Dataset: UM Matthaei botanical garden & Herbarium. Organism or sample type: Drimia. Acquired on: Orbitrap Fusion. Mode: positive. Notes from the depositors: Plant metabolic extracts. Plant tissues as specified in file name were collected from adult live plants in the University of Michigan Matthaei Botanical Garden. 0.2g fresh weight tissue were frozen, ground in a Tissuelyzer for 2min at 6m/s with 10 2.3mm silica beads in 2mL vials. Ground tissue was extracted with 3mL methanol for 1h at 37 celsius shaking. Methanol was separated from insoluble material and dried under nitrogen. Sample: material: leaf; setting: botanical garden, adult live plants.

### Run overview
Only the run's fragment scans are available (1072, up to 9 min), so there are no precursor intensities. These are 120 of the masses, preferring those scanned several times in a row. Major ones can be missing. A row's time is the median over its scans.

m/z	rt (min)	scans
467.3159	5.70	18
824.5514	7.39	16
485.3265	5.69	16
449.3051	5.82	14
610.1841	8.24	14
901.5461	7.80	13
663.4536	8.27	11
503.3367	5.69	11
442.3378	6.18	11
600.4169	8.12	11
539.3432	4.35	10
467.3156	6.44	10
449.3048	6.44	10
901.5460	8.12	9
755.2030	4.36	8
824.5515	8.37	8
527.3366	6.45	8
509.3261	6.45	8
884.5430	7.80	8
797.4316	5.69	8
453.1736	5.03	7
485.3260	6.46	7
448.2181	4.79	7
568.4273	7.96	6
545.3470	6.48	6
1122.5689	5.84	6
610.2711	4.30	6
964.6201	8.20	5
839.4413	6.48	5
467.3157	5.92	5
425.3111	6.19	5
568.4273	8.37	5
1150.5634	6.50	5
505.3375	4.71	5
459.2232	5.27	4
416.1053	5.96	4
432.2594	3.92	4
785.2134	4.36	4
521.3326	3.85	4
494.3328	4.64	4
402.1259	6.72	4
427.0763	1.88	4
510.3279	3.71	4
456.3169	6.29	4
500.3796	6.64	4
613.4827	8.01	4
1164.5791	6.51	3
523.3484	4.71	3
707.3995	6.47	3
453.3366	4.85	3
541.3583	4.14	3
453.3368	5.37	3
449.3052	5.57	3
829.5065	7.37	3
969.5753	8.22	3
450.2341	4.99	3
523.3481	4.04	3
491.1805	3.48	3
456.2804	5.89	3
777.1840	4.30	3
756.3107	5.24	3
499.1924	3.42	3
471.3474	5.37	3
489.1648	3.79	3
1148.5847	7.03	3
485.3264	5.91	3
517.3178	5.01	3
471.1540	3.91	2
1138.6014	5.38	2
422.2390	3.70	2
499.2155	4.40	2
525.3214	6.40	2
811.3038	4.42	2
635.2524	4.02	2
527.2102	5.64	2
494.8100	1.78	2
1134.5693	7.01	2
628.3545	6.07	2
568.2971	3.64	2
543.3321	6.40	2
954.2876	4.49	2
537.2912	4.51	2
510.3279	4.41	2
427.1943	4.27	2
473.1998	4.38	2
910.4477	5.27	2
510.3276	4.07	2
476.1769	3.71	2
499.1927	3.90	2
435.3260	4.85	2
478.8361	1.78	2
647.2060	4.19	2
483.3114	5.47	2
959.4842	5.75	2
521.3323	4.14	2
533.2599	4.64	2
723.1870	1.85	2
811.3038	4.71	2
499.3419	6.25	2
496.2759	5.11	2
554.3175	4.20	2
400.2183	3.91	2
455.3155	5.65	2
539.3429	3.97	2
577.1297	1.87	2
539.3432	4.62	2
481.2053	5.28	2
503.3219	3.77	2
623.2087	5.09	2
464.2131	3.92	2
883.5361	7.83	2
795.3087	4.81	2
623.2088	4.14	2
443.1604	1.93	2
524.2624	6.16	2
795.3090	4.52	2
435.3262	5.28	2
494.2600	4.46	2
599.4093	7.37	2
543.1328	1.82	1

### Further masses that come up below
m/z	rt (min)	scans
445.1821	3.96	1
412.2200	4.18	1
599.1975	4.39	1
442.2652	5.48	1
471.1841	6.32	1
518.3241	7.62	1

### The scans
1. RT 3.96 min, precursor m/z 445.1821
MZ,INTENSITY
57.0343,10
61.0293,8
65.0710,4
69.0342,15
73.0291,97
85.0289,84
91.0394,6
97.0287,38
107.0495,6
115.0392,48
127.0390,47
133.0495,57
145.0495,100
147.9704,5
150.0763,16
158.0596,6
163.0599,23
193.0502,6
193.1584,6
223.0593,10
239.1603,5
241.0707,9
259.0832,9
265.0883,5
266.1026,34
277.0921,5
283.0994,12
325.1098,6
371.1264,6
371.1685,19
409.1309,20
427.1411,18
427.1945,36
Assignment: Tentatively Vicianin, N#CC(OC1OC(COC2OCC(O)C(O)C2O)C(O)C(O)C1O)c1ccccc1 or a related isomer (C19H25NO10, [M+NH4]+).
Candidates for C19H25NO10 [M+NH4]+, with the chance of each: Vicianin, N#CC(OC1OC(COC2OCC(O)C(O)C2O)C(O)C(O)C1O)c1ccccc1, p=38%; N#CCc1ccc(OC2OC(COC3OCC(O)C(O)C3O)C(O)C(O)C2O)cc1 (in silico), p=4%; not listed, p=58%
Assigned peaks: 57.0343 C3H5O+; 61.0293 C2H5O2+; 69.0342 C4H5O+; 73.0291 C3H5O2+; 85.0289 C4H5O2+; 91.0394 C3H7O3+; 97.0287 C5H5O2+; 107.0495 C7H7O+; 115.0392 C5H7O3+; 127.0390 C6H7O3+; 133.0495 C5H9O4+; 145.0495 C6H9O4+; 150.0763 C5H12NO4+; 158.0596 C10H8NO+; 163.0599 C6H11O5+; 193.0502 C10H9O4+; 193.1584 C13H21O+; 223.0593 C11H11O5+; 239.1603 C9H23N2O5+; 241.0707 C11H13O6+; 266.1026 C13H16NO5+; 277.0921 C11H17O8+; 371.1685 C18H27O8+

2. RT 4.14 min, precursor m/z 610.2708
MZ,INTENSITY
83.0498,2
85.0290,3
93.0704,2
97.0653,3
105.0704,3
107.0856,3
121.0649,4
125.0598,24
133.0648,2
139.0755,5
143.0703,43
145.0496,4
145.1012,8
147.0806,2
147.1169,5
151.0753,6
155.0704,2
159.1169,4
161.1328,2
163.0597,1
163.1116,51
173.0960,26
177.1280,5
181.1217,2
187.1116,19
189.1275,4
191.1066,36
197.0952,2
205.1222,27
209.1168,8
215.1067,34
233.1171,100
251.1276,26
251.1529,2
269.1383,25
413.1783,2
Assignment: Ion C26H44NO15+, likely [M+NH4]+ of C26H40O15; structure open.
Assigned peaks: 121.0649 C8H9O+; 125.0598 C7H9O2+; 139.0755 C8H11O2+; 143.0703 C7H11O3+; 145.1012 C11H13+; 147.1169 C11H15+; 151.0753 C9H11O2+; 163.1116 C11H15O+; 173.0960 C12H13O+; 177.1280 C12H17O+; 187.1116 C13H15O+; 189.1275 C13H17O+; 191.1066 C12H15O2+; 205.1222 C13H17O2+; 209.1168 C12H17O3+; 215.1067 C14H15O2+; 233.1171 C14H17O3+; 251.1276 C14H19O4+; 269.1383 C14H21O5+

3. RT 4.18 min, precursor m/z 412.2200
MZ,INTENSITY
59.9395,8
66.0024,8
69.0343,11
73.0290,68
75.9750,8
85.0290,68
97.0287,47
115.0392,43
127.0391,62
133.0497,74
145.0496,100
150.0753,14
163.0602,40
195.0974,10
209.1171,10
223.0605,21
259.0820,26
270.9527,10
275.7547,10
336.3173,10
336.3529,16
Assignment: [M+NH4]+ of C17H30O10: 3-Hexenylvicianoside, CCC=CCCOC1OC(COC2OCC(O)C(O)C2O)C(O)C(O)C1O, or an isomer much like it. Likely class: Fatty Acyls.
Candidates for C17H30O10 [M+NH4]+, with the chance of each: 3-Hexenylvicianoside, CCC=CCCOC1OC(COC2OCC(O)C(O)C2O)C(O)C(O)C1O, p=20%; not listed, p=80%
Assigned peaks: 69.0343 C4H5O+; 73.0290 C3H5O2+; 85.0290 C4H5O2+; 97.0287 C5H5O2+; 115.0392 C5H7O3+; 127.0391 C6H7O3+; 133.0497 C5H9O4+; 145.0496 C6H9O4+; 150.0753 C5H12NO4+; 163.0602 C6H11O5+; 209.1171 C12H17O3+; 223.0605 C11H11O5+

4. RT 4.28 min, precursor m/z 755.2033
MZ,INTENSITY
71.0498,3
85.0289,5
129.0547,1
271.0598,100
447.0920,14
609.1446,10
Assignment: Ion C33H39O20+, likely [M+H]+ of C33H38O20; structure open. Likely class: Flavonoids.
Assigned peaks: 85.0289 C4H5O2+; 271.0598 C15H11O5+; 447.0920 C21H19O11+; 609.1446 C27H29O16+

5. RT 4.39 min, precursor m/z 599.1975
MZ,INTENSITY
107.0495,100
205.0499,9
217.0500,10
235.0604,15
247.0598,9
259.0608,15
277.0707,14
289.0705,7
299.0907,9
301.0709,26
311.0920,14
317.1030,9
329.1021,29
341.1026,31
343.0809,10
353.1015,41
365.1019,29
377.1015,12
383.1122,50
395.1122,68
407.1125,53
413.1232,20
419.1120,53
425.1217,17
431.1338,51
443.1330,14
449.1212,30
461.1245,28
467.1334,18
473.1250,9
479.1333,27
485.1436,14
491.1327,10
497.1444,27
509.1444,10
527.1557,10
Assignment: Likely Phloretin + C-Hex, C-Hex, O=C(CCc1ccc(O)cc1)c1c(O)c(C2OC(CO)C(O)C(O)C2O)c(O)c(C2OC(CO)C(O)C(O)C2O)c1O (C27H34O15, [M+H]+). Likely class: Linear 1,3-diarylpropanoids.
Candidates for C27H34O15 [M+H]+, with the chance of each: Phloretin + C-Hex, C-Hex, O=C(CCc1ccc(O)cc1)c1c(O)c(C2OC(CO)C(O)C(O)C2O)c(O)c(C2OC(CO)C(O)C(O)C2O)c1O, p=75%; O=C(CCc1cc(C2OC(CO)C(O)C(O)C2O)c(O)c(C2OC(CO)C(O)C(O)C2O)c1)c1c(O)cc(O)cc1O, p=4%; not listed, p=21%
Assigned peaks: 107.0495 C7H7O+ hydroxybenzyl; 205.0499 C11H9O4+; 217.0500 C12H9O4+; 235.0604 C12H11O5+; 247.0598 C13H11O5+; 259.0608 C14H11O5+; 277.0707 C14H13O6+; 289.0705 C15H13O6+; 299.0907 C17H15O5+; 301.0709 C16H13O6+; 311.0920 C18H15O5+; 317.1030 C17H17O6+; 329.1021 C18H17O6+; 341.1026 C19H17O6+; 343.0809 C18H15O7+; 419.1120 C24H19O7+; 431.1338 C22H23O9+; 467.1334 C25H23O9+; 479.1333 C26H23O9+; 485.1436 C25H25O10+; 497.1444 C26H25O10+; 509.1444 C27H25O10+; 527.1557 C27H27O11+

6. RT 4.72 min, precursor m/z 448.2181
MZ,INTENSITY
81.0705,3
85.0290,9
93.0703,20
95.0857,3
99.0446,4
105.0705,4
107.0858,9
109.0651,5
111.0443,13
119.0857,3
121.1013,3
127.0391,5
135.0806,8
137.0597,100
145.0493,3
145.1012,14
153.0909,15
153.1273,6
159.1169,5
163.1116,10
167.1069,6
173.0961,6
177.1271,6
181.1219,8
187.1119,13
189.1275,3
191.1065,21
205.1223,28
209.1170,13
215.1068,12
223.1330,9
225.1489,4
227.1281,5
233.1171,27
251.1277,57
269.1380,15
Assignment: Ion C20H34NO10+, likely [M+NH4]+ of C20H30O10; structure open.
Assigned peaks: 85.0290 C4H5O2+; 93.0703 C7H9+; 99.0446 C5H7O2+; 105.0705 C8H9+; 107.0858 C8H11+; 109.0651 C7H9O+; 111.0443 C6H7O2+; 127.0391 C6H7O3+; 135.0806 C9H11O+; 137.0597 C8H9O2+; 145.1012 C11H13+; 153.0909 C9H13O2+; 153.1273 C10H17O+; 159.1169 C12H15+; 163.1116 C11H15O+; 167.1069 C10H15O2+; 173.0961 C12H13O+; 177.1271 C12H17O+; 181.1219 C11H17O2+; 187.1119 C13H15O+; 191.1065 C12H15O2+; 205.1223 C13H17O2+; 209.1170 C12H17O3+; 215.1068 C14H15O2+; 223.1330 C13H19O3+; 227.1281 C12H19O4+; 233.1171 C14H17O3+; 251.1277 C14H19O4+; 269.1380 C14H21O5+

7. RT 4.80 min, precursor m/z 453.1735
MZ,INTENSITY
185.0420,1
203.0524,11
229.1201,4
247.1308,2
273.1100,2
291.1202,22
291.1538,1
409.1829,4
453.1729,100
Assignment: Ion C20H30NaO10+, likely [M+Na]+ of C20H30O10; structure open.
Assigned peaks: 185.0420 C6H10NaO5+; 203.0524 C6H12NaO6+; 229.1201 C13H18NaO2+; 247.1308 C13H20NaO3+; 273.1100 C14H18NaO4+; 291.1202 C14H20NaO5+; 409.1829 C19H30NaO8+; 453.1729 precursor

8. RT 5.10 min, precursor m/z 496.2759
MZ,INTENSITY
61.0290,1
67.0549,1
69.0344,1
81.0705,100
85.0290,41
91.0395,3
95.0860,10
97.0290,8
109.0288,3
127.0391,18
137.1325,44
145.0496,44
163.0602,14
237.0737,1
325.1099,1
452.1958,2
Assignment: Tentatively Jasminoside N, CC(C)=CCCC(C)=CCOC1OC(COC2OC(CO)C(O)C(O)C2O)C(O)C(O)C1O or a related isomer (C22H38O11, [M+NH4]+). Likely class: Prenol lipids.
Candidates for C22H38O11 [M+NH4]+, with the chance of each: Jasminoside N, CC(C)=CCCC(C)=CCOC1OC(COC2OC(CO)C(O)C(O)C2O)C(O)C(O)C1O, p=12%; C=CC(C)(CCC=C(C)C)OC1OC(CO)C(OC2OC(CO)C(O)C(O)C2O)C(O)C1O, p=9%; CC(C)=CCCC(C)=CCOC1OC(CO)C(OC2OC(CO)C(O)C(O)C2O)C(O)C1O, p=6%; C=CC(C)(CCC=C(C)C)OC1OC(COC2OC(CO)C(O)C(O)C2O)C(O)C(O)C1O (in silico), p=3%; not listed, p=70%
Assigned peaks: 81.0705 C6H9+; 85.0290 C4H5O2+; 95.0860 C7H11+; 97.0290 C5H5O2+; 127.0391 C6H7O3+; 137.1325 C10H17+; 145.0496 C6H9O4+; 163.0602 C6H11O5+

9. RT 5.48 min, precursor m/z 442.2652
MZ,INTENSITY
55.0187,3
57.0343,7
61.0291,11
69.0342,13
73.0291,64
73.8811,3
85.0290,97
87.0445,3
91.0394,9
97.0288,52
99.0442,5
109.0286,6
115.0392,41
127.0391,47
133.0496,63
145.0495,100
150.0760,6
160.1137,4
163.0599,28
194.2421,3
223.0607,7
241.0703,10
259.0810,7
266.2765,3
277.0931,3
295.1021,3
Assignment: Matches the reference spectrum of 2-octoxy-6-[[(2S,3R,4S,5R)-3,4,5-trihydroxyoxan-2-yl]oxymethyl]oxane-3,4,5-triol. Formula C19H36O10, ion [M+NH4]+, structure CCCCCCCCOC1OC(COC2OCC(O)C(O)C2O)C(O)C(O)C1O. A positional isomer or stereoisomer could give the same spectrum.
Assigned peaks: 55.0187 C3H3O+; 57.0343 C3H5O+; 61.0291 C2H5O2+; 69.0342 C4H5O+; 73.0291 C3H5O2+; 85.0290 C4H5O2+; 87.0445 C4H7O2+; 91.0394 C3H7O3+; 97.0288 C5H5O2+; 99.0442 C5H7O2+; 109.0286 C6H5O2+; 115.0392 C5H7O3+; 127.0391 C6H7O3+; 133.0496 C5H9O4+; 145.0495 C6H9O4+; 150.0760 C5H12NO4+; 163.0599 C6H11O5+; 223.0607 C11H11O5+; 241.0703 C11H13O6+

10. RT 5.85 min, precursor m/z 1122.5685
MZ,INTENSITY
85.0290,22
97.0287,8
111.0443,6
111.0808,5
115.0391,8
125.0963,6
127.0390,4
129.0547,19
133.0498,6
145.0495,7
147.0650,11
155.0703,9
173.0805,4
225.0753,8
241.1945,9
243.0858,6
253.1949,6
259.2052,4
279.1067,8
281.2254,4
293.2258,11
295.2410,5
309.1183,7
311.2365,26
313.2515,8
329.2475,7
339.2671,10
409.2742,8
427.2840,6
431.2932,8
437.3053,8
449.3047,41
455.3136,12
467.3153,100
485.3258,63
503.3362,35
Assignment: Ion C53H88NO24+, likely [M+NH4]+ of C53H84O24; structure open.
Assigned peaks: 85.0290 C4H5O2+; 97.0287 C5H5O2+; 111.0443 C6H7O2+; 111.0808 C7H11O+; 115.0391 C5H7O3+; 125.0963 C8H13O+; 127.0390 C6H7O3+; 129.0547 C6H9O3+; 133.0498 C5H9O4+; 145.0495 C6H9O4+; 147.0650 C6H11O4+; 155.0703 C8H11O3+; 173.0805 C8H13O4+; 225.0753 C11H13O5+; 241.1945 C18H25+; 243.0858 C11H15O6+; 253.1949 C19H25+; 259.2052 C18H27O+; 279.1067 C11H19O8+; 281.2254 C21H29+; 293.2258 C22H29+; 295.2410 C22H31+; 309.1183 C12H21O9+; 311.2365 C22H31O+; 313.2515 C22H33O+; 329.2475 C22H33O2+; 339.2671 C24H35O+; 409.2742 C27H37O3+; 427.2840 C27H39O4+; 431.2932 C30H39O2+; 437.3053 C29H41O3+; 449.3047 C30H41O3+; 455.3136 C29H43O4+; 467.3153 C30H43O4+; 485.3258 C30H45O5+; 503.3362 C30H47O6+

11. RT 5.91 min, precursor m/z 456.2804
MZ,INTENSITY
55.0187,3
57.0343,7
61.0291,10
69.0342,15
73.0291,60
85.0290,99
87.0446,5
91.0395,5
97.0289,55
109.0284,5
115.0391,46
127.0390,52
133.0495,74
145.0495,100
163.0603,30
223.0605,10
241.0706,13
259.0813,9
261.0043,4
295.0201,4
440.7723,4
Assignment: Tentatively CCCCCCCCOC1OC(COC2OC(C)C(O)C(O)C2O)C(O)C(O)C1O or a related isomer (C20H38O10, [M+NH4]+).
Assigned peaks: 57.0343 C3H5O+; 61.0291 C2H5O2+; 69.0342 C4H5O+; 73.0291 C3H5O2+; 85.0290 C4H5O2+; 87.0446 C4H7O2+; 91.0395 C3H7O3+; 97.0289 C5H5O2+; 109.0284 C6H5O2+; 115.0391 C5H7O3+; 127.0390 C6H7O3+; 133.0495 C5H9O4+; 145.0495 C6H9O4+; 163.0603 C6H11O5+; 223.0605 C11H11O5+; 241.0706 C11H13O6+

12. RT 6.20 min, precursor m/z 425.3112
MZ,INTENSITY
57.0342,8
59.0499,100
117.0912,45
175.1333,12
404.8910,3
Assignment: [M+H]+ of C21H44O8: PPG (7), CC(O)COC(C)COC(C)COC(C)COC(C)COC(C)COC(C)CO. Likely class: Organooxygen compounds.
Candidates for C21H44O8 [M+H]+, with the chance of each: PPG (7), CC(O)COC(C)COC(C)COC(C)COC(C)COC(C)COC(C)CO, p=97%; not listed, p=3%
Assigned peaks: 57.0342 C3H5O+; 59.0499 C3H7O+; 117.0912 C6H13O2+; 175.1333 C9H19O3+

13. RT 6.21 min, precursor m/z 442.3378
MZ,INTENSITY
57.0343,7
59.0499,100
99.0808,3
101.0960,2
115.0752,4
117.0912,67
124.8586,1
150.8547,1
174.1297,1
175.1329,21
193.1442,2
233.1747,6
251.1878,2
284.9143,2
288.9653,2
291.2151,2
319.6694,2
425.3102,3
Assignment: Elutes with scan 12, and the two masses fit one molecule, C21H44O8, as [M+H]+ there and [M+NH4]+ here. Likely PPG (7), CC(O)COC(C)COC(C)COC(C)COC(C)COC(C)COC(C)CO (C21H44O8, [M+NH4]+).
Candidates for C21H44O8 [M+NH4]+, with the chance of each: PPG (7), CC(O)COC(C)COC(C)COC(C)COC(C)COC(C)COC(C)CO, p=86%; CC(O)COCC(C)OCC(C)OCC(C)OCC(C)OCC(C)OCC(C)O, p=3%; not listed, p=11%
Assigned peaks: 57.0343 C3H5O+; 59.0499 C3H7O+; 117.0912 C6H13O2+; 175.1329 C9H19O3+; 233.1747 C12H25O4+

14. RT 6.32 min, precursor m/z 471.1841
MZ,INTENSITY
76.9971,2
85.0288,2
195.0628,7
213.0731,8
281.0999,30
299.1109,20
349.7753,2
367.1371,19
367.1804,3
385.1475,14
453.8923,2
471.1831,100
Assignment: Likely CC(O)CC(=O)OC(C)CC(=O)OC(C)CC(=O)OC(C)CC(=O)OC(C)CC(=O)O (C20H32O11, [M+Na]+). Likely class: Carboxylic acids and derivatives.
Candidates for C20H32O11 [M+Na]+, with the chance of each: CC(O)CC(=O)OC(C)CC(=O)OC(C)CC(=O)OC(C)CC(=O)OC(C)CC(=O)O, p=78%; not listed, p=22%
Assigned peaks: 85.0288 C4H5O2+; 195.0628 C8H12NaO4+; 213.0731 C8H14NaO5+; 281.0999 C12H18NaO6+; 299.1109 C12H20NaO7+; 367.1371 C16H24NaO8+; 385.1475 C16H26NaO9+; 471.1831 precursor

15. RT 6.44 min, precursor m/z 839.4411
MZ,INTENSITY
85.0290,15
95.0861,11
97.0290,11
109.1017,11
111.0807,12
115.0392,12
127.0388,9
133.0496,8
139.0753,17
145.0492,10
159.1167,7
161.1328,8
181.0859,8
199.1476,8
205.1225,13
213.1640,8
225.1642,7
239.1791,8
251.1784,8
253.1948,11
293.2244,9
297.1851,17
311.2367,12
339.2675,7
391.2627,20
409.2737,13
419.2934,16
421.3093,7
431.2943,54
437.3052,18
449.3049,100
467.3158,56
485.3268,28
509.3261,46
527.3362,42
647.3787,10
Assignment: Ion C43H67O16+, likely [M+H]+ of C43H66O16; structure open. Likely class: Steroids and steroid derivatives.
Assigned peaks: 85.0290 C4H5O2+; 95.0861 C7H11+; 97.0290 C5H5O2+; 109.1017 C8H13+; 111.0807 C7H11O+; 115.0392 C5H7O3+; 127.0388 C6H7O3+; 133.0496 C5H9O4+; 139.0753 C8H11O2+; 145.0492 C6H9O4+; 159.1167 C12H15+; 161.1328 C12H17+; 181.0859 C10H13O3+; 199.1476 C15H19+; 205.1225 C13H17O2+; 213.1640 C16H21+; 225.1642 C17H21+; 239.1791 C18H23+; 251.1784 C19H23+; 253.1948 C19H25+; 297.1851 C20H25O2+; 311.2367 C22H31O+; 339.2675 C24H35O+; 391.2627 C27H35O2+; 409.2737 C27H37O3+; 419.2934 C29H39O2+; 421.3093 C29H41O2+; 431.2943 C30H39O2+; 437.3052 C29H41O3+; 449.3049 C30H41O3+; 467.3158 C30H43O4+; 485.3268 C30H45O5+; 509.3261 C32H45O5+; 527.3362 C32H47O6+; 647.3787 C36H55O10+

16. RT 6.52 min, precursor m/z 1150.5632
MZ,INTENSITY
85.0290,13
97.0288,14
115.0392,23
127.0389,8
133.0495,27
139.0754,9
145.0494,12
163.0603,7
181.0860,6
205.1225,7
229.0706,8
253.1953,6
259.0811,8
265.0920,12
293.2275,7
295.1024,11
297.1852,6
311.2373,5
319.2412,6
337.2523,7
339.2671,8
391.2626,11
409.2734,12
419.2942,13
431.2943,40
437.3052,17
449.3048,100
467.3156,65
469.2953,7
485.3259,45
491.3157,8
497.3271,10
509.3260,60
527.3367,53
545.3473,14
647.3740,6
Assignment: Ion C54H88NO25+, likely [M+NH4]+ of C54H84O25; structure open.
Assigned peaks: 85.0290 C4H5O2+; 97.0288 C5H5O2+; 115.0392 C5H7O3+; 127.0389 C6H7O3+; 133.0495 C5H9O4+; 139.0754 C8H11O2+; 145.0494 C6H9O4+; 163.0603 C6H11O5+; 181.0860 C10H13O3+; 205.1225 C13H17O2+; 229.0706 C10H13O6+; 253.1953 C19H25+; 259.0811 C11H15O7+; 265.0920 C10H17O8+; 293.2275 C22H29+; 295.1024 C11H19O9+; 297.1852 C20H25O2+; 311.2373 C22H31O+; 319.2412 C24H31+; 337.2523 C24H33O+; 339.2671 C24H35O+; 391.2626 C27H35O2+; 409.2734 C27H37O3+; 419.2942 C29H39O2+; 431.2943 C30H39O2+; 437.3052 C29H41O3+; 449.3048 C30H41O3+; 467.3156 C30H43O4+; 469.2953 C29H41O5+; 485.3259 C30H45O5+; 491.3157 C32H43O4+; 497.3271 C31H45O5+; 509.3260 C32H45O5+

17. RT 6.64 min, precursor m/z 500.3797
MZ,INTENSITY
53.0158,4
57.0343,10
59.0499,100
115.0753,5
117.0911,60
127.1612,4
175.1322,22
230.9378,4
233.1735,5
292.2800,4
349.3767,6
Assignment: Likely PPG (8), CC(O)COC(C)COC(C)COC(C)COC(C)COC(C)COC(C)COC(C)CO (C24H50O9, [M+NH4]+).
Candidates for C24H50O9 [M+NH4]+, with the chance of each: PPG (8), CC(O)COC(C)COC(C)COC(C)COC(C)COC(C)COC(C)COC(C)CO, p=72%; CC(O)COC(C)COC(C)COC(C)COCC(C)OCC(C)OCC(C)OCC(C)O, p=6%; not listed, p=22%
Assigned peaks: 57.0343 C3H5O+; 59.0499 C3H7O+; 115.0753 C6H11O2+; 117.0911 C6H13O2+; 175.1322 C9H19O3+

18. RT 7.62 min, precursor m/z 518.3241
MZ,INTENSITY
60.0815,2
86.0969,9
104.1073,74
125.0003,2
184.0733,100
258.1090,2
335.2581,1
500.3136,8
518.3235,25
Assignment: Level 3: LPC 18:3 | C26H48NO7P | [M+H]+. Double-bond position and branching are not determined.
Assigned peaks: 86.0969 C5H12N+; 104.1073 C5H14NO+; 184.0733 C5H15NO4P+; 500.3136 C26H47NO6P+; 518.3235 precursor

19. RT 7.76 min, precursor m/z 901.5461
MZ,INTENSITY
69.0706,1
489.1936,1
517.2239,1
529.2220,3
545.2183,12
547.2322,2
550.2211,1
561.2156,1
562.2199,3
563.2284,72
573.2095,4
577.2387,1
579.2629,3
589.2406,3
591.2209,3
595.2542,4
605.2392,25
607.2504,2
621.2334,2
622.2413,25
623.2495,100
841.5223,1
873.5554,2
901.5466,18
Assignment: Tentatively C=CC1=C(C)C2=NC1=CC1=NC(=C(CC)C1=CO)C=c1[nH]c3c(c1C)C(=O)C(O)(C(=O)OC)C=3C1=NC(=C2)C(C)C1CCC(=O)OCC=C(C)CCCC(C)CCCC(C)CCCC(C)C or a related isomer (C55H72N4O7, [M+H]+).
Assigned peaks: 545.2183 C33H29N4O4+; 563.2284 C33H31N4O5+; 605.2392 C35H33N4O6+; 622.2413 C35H34N4O7+•; 623.2495 C35H35N4O7+; 901.5466 precursor

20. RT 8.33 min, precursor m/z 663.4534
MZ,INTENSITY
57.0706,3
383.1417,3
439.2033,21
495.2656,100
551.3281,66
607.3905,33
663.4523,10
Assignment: C42H63O4P, seen as [M+H]+. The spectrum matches Tris(2,4-di-tert-butylphenyl)phosphate, CC(C)(C)c1ccc(OP(=O)(Oc2ccc(C(C)(C)C)cc2C(C)(C)C)Oc2ccc(C(C)(C)C)cc2C(C)(C)C)c(C(C)(C)C)c1 (MSI level 2). Isomers are not excluded. (Organic phosphoric acids and derivatives).
Assigned peaks: 383.1417 C22H24O4P+; 439.2033 C26H32O4P+; 495.2656 C30H40O4P+; 551.3281 C34H48O4P+; 607.3905 C38H56O4P+; 663.4523 precursor

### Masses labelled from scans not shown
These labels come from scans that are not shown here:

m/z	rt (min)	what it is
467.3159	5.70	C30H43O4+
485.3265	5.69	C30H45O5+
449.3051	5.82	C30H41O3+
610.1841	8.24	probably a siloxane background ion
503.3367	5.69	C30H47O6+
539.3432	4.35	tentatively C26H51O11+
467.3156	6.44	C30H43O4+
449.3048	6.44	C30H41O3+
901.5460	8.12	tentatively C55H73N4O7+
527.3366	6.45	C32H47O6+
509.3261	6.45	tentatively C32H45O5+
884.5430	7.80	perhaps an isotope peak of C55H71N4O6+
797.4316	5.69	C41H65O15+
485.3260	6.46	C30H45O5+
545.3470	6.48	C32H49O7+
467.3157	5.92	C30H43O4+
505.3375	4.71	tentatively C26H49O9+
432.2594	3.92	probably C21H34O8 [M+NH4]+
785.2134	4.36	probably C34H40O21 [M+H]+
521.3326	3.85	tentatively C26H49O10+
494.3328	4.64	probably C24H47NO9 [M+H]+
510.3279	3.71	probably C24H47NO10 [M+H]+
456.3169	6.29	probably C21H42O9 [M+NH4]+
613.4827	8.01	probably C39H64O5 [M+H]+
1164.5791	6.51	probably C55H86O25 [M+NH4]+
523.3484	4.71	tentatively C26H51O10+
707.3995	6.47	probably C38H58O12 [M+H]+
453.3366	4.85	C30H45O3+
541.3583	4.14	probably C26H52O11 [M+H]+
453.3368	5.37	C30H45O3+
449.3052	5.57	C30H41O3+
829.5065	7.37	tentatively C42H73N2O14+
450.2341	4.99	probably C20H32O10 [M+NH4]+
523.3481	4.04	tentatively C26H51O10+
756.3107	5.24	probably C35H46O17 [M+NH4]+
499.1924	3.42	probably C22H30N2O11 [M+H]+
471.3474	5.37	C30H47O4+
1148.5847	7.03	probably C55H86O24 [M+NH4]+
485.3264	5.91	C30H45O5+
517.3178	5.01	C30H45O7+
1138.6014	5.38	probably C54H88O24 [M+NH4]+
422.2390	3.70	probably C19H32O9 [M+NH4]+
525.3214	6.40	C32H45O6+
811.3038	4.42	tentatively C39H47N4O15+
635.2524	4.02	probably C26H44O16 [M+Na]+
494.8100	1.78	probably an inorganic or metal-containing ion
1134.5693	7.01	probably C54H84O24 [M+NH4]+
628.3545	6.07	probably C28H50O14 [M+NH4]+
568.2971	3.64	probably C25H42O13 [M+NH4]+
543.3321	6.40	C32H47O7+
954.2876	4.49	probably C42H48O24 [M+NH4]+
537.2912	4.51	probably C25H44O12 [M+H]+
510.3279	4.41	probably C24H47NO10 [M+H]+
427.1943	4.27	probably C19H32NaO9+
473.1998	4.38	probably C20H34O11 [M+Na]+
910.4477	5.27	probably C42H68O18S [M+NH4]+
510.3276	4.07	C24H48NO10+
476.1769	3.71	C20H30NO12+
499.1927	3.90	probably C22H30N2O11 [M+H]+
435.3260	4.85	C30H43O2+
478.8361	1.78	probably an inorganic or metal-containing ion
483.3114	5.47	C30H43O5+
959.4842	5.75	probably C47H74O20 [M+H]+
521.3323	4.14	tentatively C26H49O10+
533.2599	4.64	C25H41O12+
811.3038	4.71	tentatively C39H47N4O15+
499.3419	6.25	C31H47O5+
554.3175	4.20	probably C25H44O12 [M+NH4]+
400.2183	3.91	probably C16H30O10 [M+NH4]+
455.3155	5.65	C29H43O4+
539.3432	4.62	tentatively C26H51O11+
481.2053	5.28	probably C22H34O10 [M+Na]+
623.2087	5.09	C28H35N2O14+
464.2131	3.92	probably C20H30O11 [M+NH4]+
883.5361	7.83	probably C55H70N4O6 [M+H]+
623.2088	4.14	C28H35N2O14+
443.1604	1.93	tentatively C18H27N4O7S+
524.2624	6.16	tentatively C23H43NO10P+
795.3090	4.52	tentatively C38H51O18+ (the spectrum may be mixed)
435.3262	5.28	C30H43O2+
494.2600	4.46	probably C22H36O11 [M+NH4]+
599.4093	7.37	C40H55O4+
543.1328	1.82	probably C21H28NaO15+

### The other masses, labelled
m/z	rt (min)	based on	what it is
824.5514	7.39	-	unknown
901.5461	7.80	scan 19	tentatively C=CC1=C(C)C2=NC1=CC1=NC(=C(CC)C1=CO)C=c1[nH]c3c(c1C)C(=O)C(O)(C(=O)OC)C=3C1=NC(=C2)C(C)C1CCC(=O)OCC=C(C)CCCC(C)CCCC(C)CCCC(C)C or an isomer, C55H72N4O7 [M+H]+
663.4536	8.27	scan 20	putatively Tris(2,4-di-tert-butylphenyl)phosphate, C42H63O4P [M+H]+, usually a lab contaminant
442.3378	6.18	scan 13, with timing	probably [M+NH4]+ of the molecule that gives 425.3111 (PPG (7)), usually a lab contaminant
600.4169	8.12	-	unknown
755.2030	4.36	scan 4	probably C33H38O20 [M+H]+
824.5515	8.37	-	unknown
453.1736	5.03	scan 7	probably C20H30O10 [M+Na]+
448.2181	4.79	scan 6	probably C20H30O10 [M+NH4]+
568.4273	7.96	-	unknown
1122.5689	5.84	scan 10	probably C53H84O24 [M+NH4]+
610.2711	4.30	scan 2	probably C26H40O15 [M+NH4]+
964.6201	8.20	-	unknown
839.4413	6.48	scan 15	probably C43H66O16 [M+H]+
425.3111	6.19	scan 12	PPG (7), C21H44O8 [M+H]+, usually a lab contaminant
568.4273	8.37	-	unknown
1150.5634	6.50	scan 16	probably C54H84O25 [M+NH4]+
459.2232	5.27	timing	probably [M+H]+ of the molecule that gives 481.2053 (C22H34O10)
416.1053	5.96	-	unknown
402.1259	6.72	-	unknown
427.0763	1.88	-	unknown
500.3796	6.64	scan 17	likely PPG (8), C24H50O9 [M+NH4]+, usually a lab contaminant
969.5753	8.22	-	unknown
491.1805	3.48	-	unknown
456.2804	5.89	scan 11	tentatively CCCCCCCCOC1OC(COC2OC(C)C(O)C(O)C2O)C(O)C(O)C1O or an isomer, C20H38O10 [M+NH4]+
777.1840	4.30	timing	probably [M+Na]+ of the molecule that gives 755.2030 (C33H38O20)
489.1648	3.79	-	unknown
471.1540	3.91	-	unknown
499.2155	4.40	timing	probably [M+Na]+ of the molecule that gives 494.2600 (C22H36O11)
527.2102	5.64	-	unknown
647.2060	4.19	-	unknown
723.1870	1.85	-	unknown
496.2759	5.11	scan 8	tentatively Jasminoside N or an isomer, C22H38O11 [M+NH4]+
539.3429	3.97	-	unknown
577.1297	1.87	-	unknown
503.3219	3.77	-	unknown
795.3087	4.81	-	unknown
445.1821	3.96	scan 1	tentatively Vicianin or an isomer, C19H25NO10 [M+NH4]+
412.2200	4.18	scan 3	3-Hexenylvicianoside or an isomer, C17H30O10 [M+NH4]+
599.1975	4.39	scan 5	likely Phloretin + C-Hex, C-Hex, C27H34O15 [M+H]+
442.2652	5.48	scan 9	putatively 2-octoxy-6-[[(2S,3R,4S,5R)-3,4,5-trihydroxyoxan-2-yl]oxymethyl]oxane-3,4,5-triol or an isomer, C19H36O10 [M+NH4]+
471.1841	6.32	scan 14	likely CC(O)CC(=O)OC(C)CC(=O)OC(C)CC(=O)OC(C)CC(=O)OC(C)CC(=O)O, C20H32O11 [M+Na]+
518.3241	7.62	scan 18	LPC 18:3, C26H48NO7P [M+H]+

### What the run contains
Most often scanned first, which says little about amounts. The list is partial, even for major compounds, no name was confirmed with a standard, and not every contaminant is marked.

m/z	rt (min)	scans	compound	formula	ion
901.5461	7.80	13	tentatively C=CC1=C(C)C2=NC1=CC1=NC(=C(CC)C1=CO)C=c1[nH]c3c(c1C)C(=O)C(O)(C(=O)OC)C=3C1=NC(=C2)C(C)C1CCC(=O)OCC=C(C)CCCC(C)CCCC(C)CCCC(C)C or an isomer	C55H72N4O7	[M+H]+
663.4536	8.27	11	putatively Tris(2,4-di-tert-butylphenyl)phosphate, usually a lab contaminant	C42H63O4P	[M+H]+
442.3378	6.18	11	PPG (7), usually a lab contaminant	C21H44O8	probably [M+NH4]+
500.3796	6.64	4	likely PPG (8), usually a lab contaminant	C24H50O9	[M+NH4]+
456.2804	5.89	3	tentatively CCCCCCCCOC1OC(COC2OC(C)C(O)C(O)C2O)C(O)C(O)C1O or an isomer	C20H38O10	[M+NH4]+
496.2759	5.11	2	tentatively Jasminoside N or an isomer	C22H38O11	[M+NH4]+
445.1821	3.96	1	tentatively Vicianin or an isomer	C19H25NO10	[M+NH4]+
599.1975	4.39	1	likely Phloretin + C-Hex, C-Hex	C27H34O15	[M+H]+
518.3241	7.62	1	LPC 18:3	C26H48NO7P	[M+H]+
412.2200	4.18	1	3-Hexenylvicianoside or an isomer	C17H30O10	[M+NH4]+
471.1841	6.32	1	likely CC(O)CC(=O)OC(C)CC(=O)OC(C)CC(=O)OC(C)CC(=O)OC(C)CC(=O)O	C20H32O11	[M+Na]+
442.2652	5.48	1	putatively 2-octoxy-6-[[(2S,3R,4S,5R)-3,4,5-trihydroxyoxan-2-yl]oxymethyl]oxane-3,4,5-triol or an isomer	C19H36O10	[M+NH4]+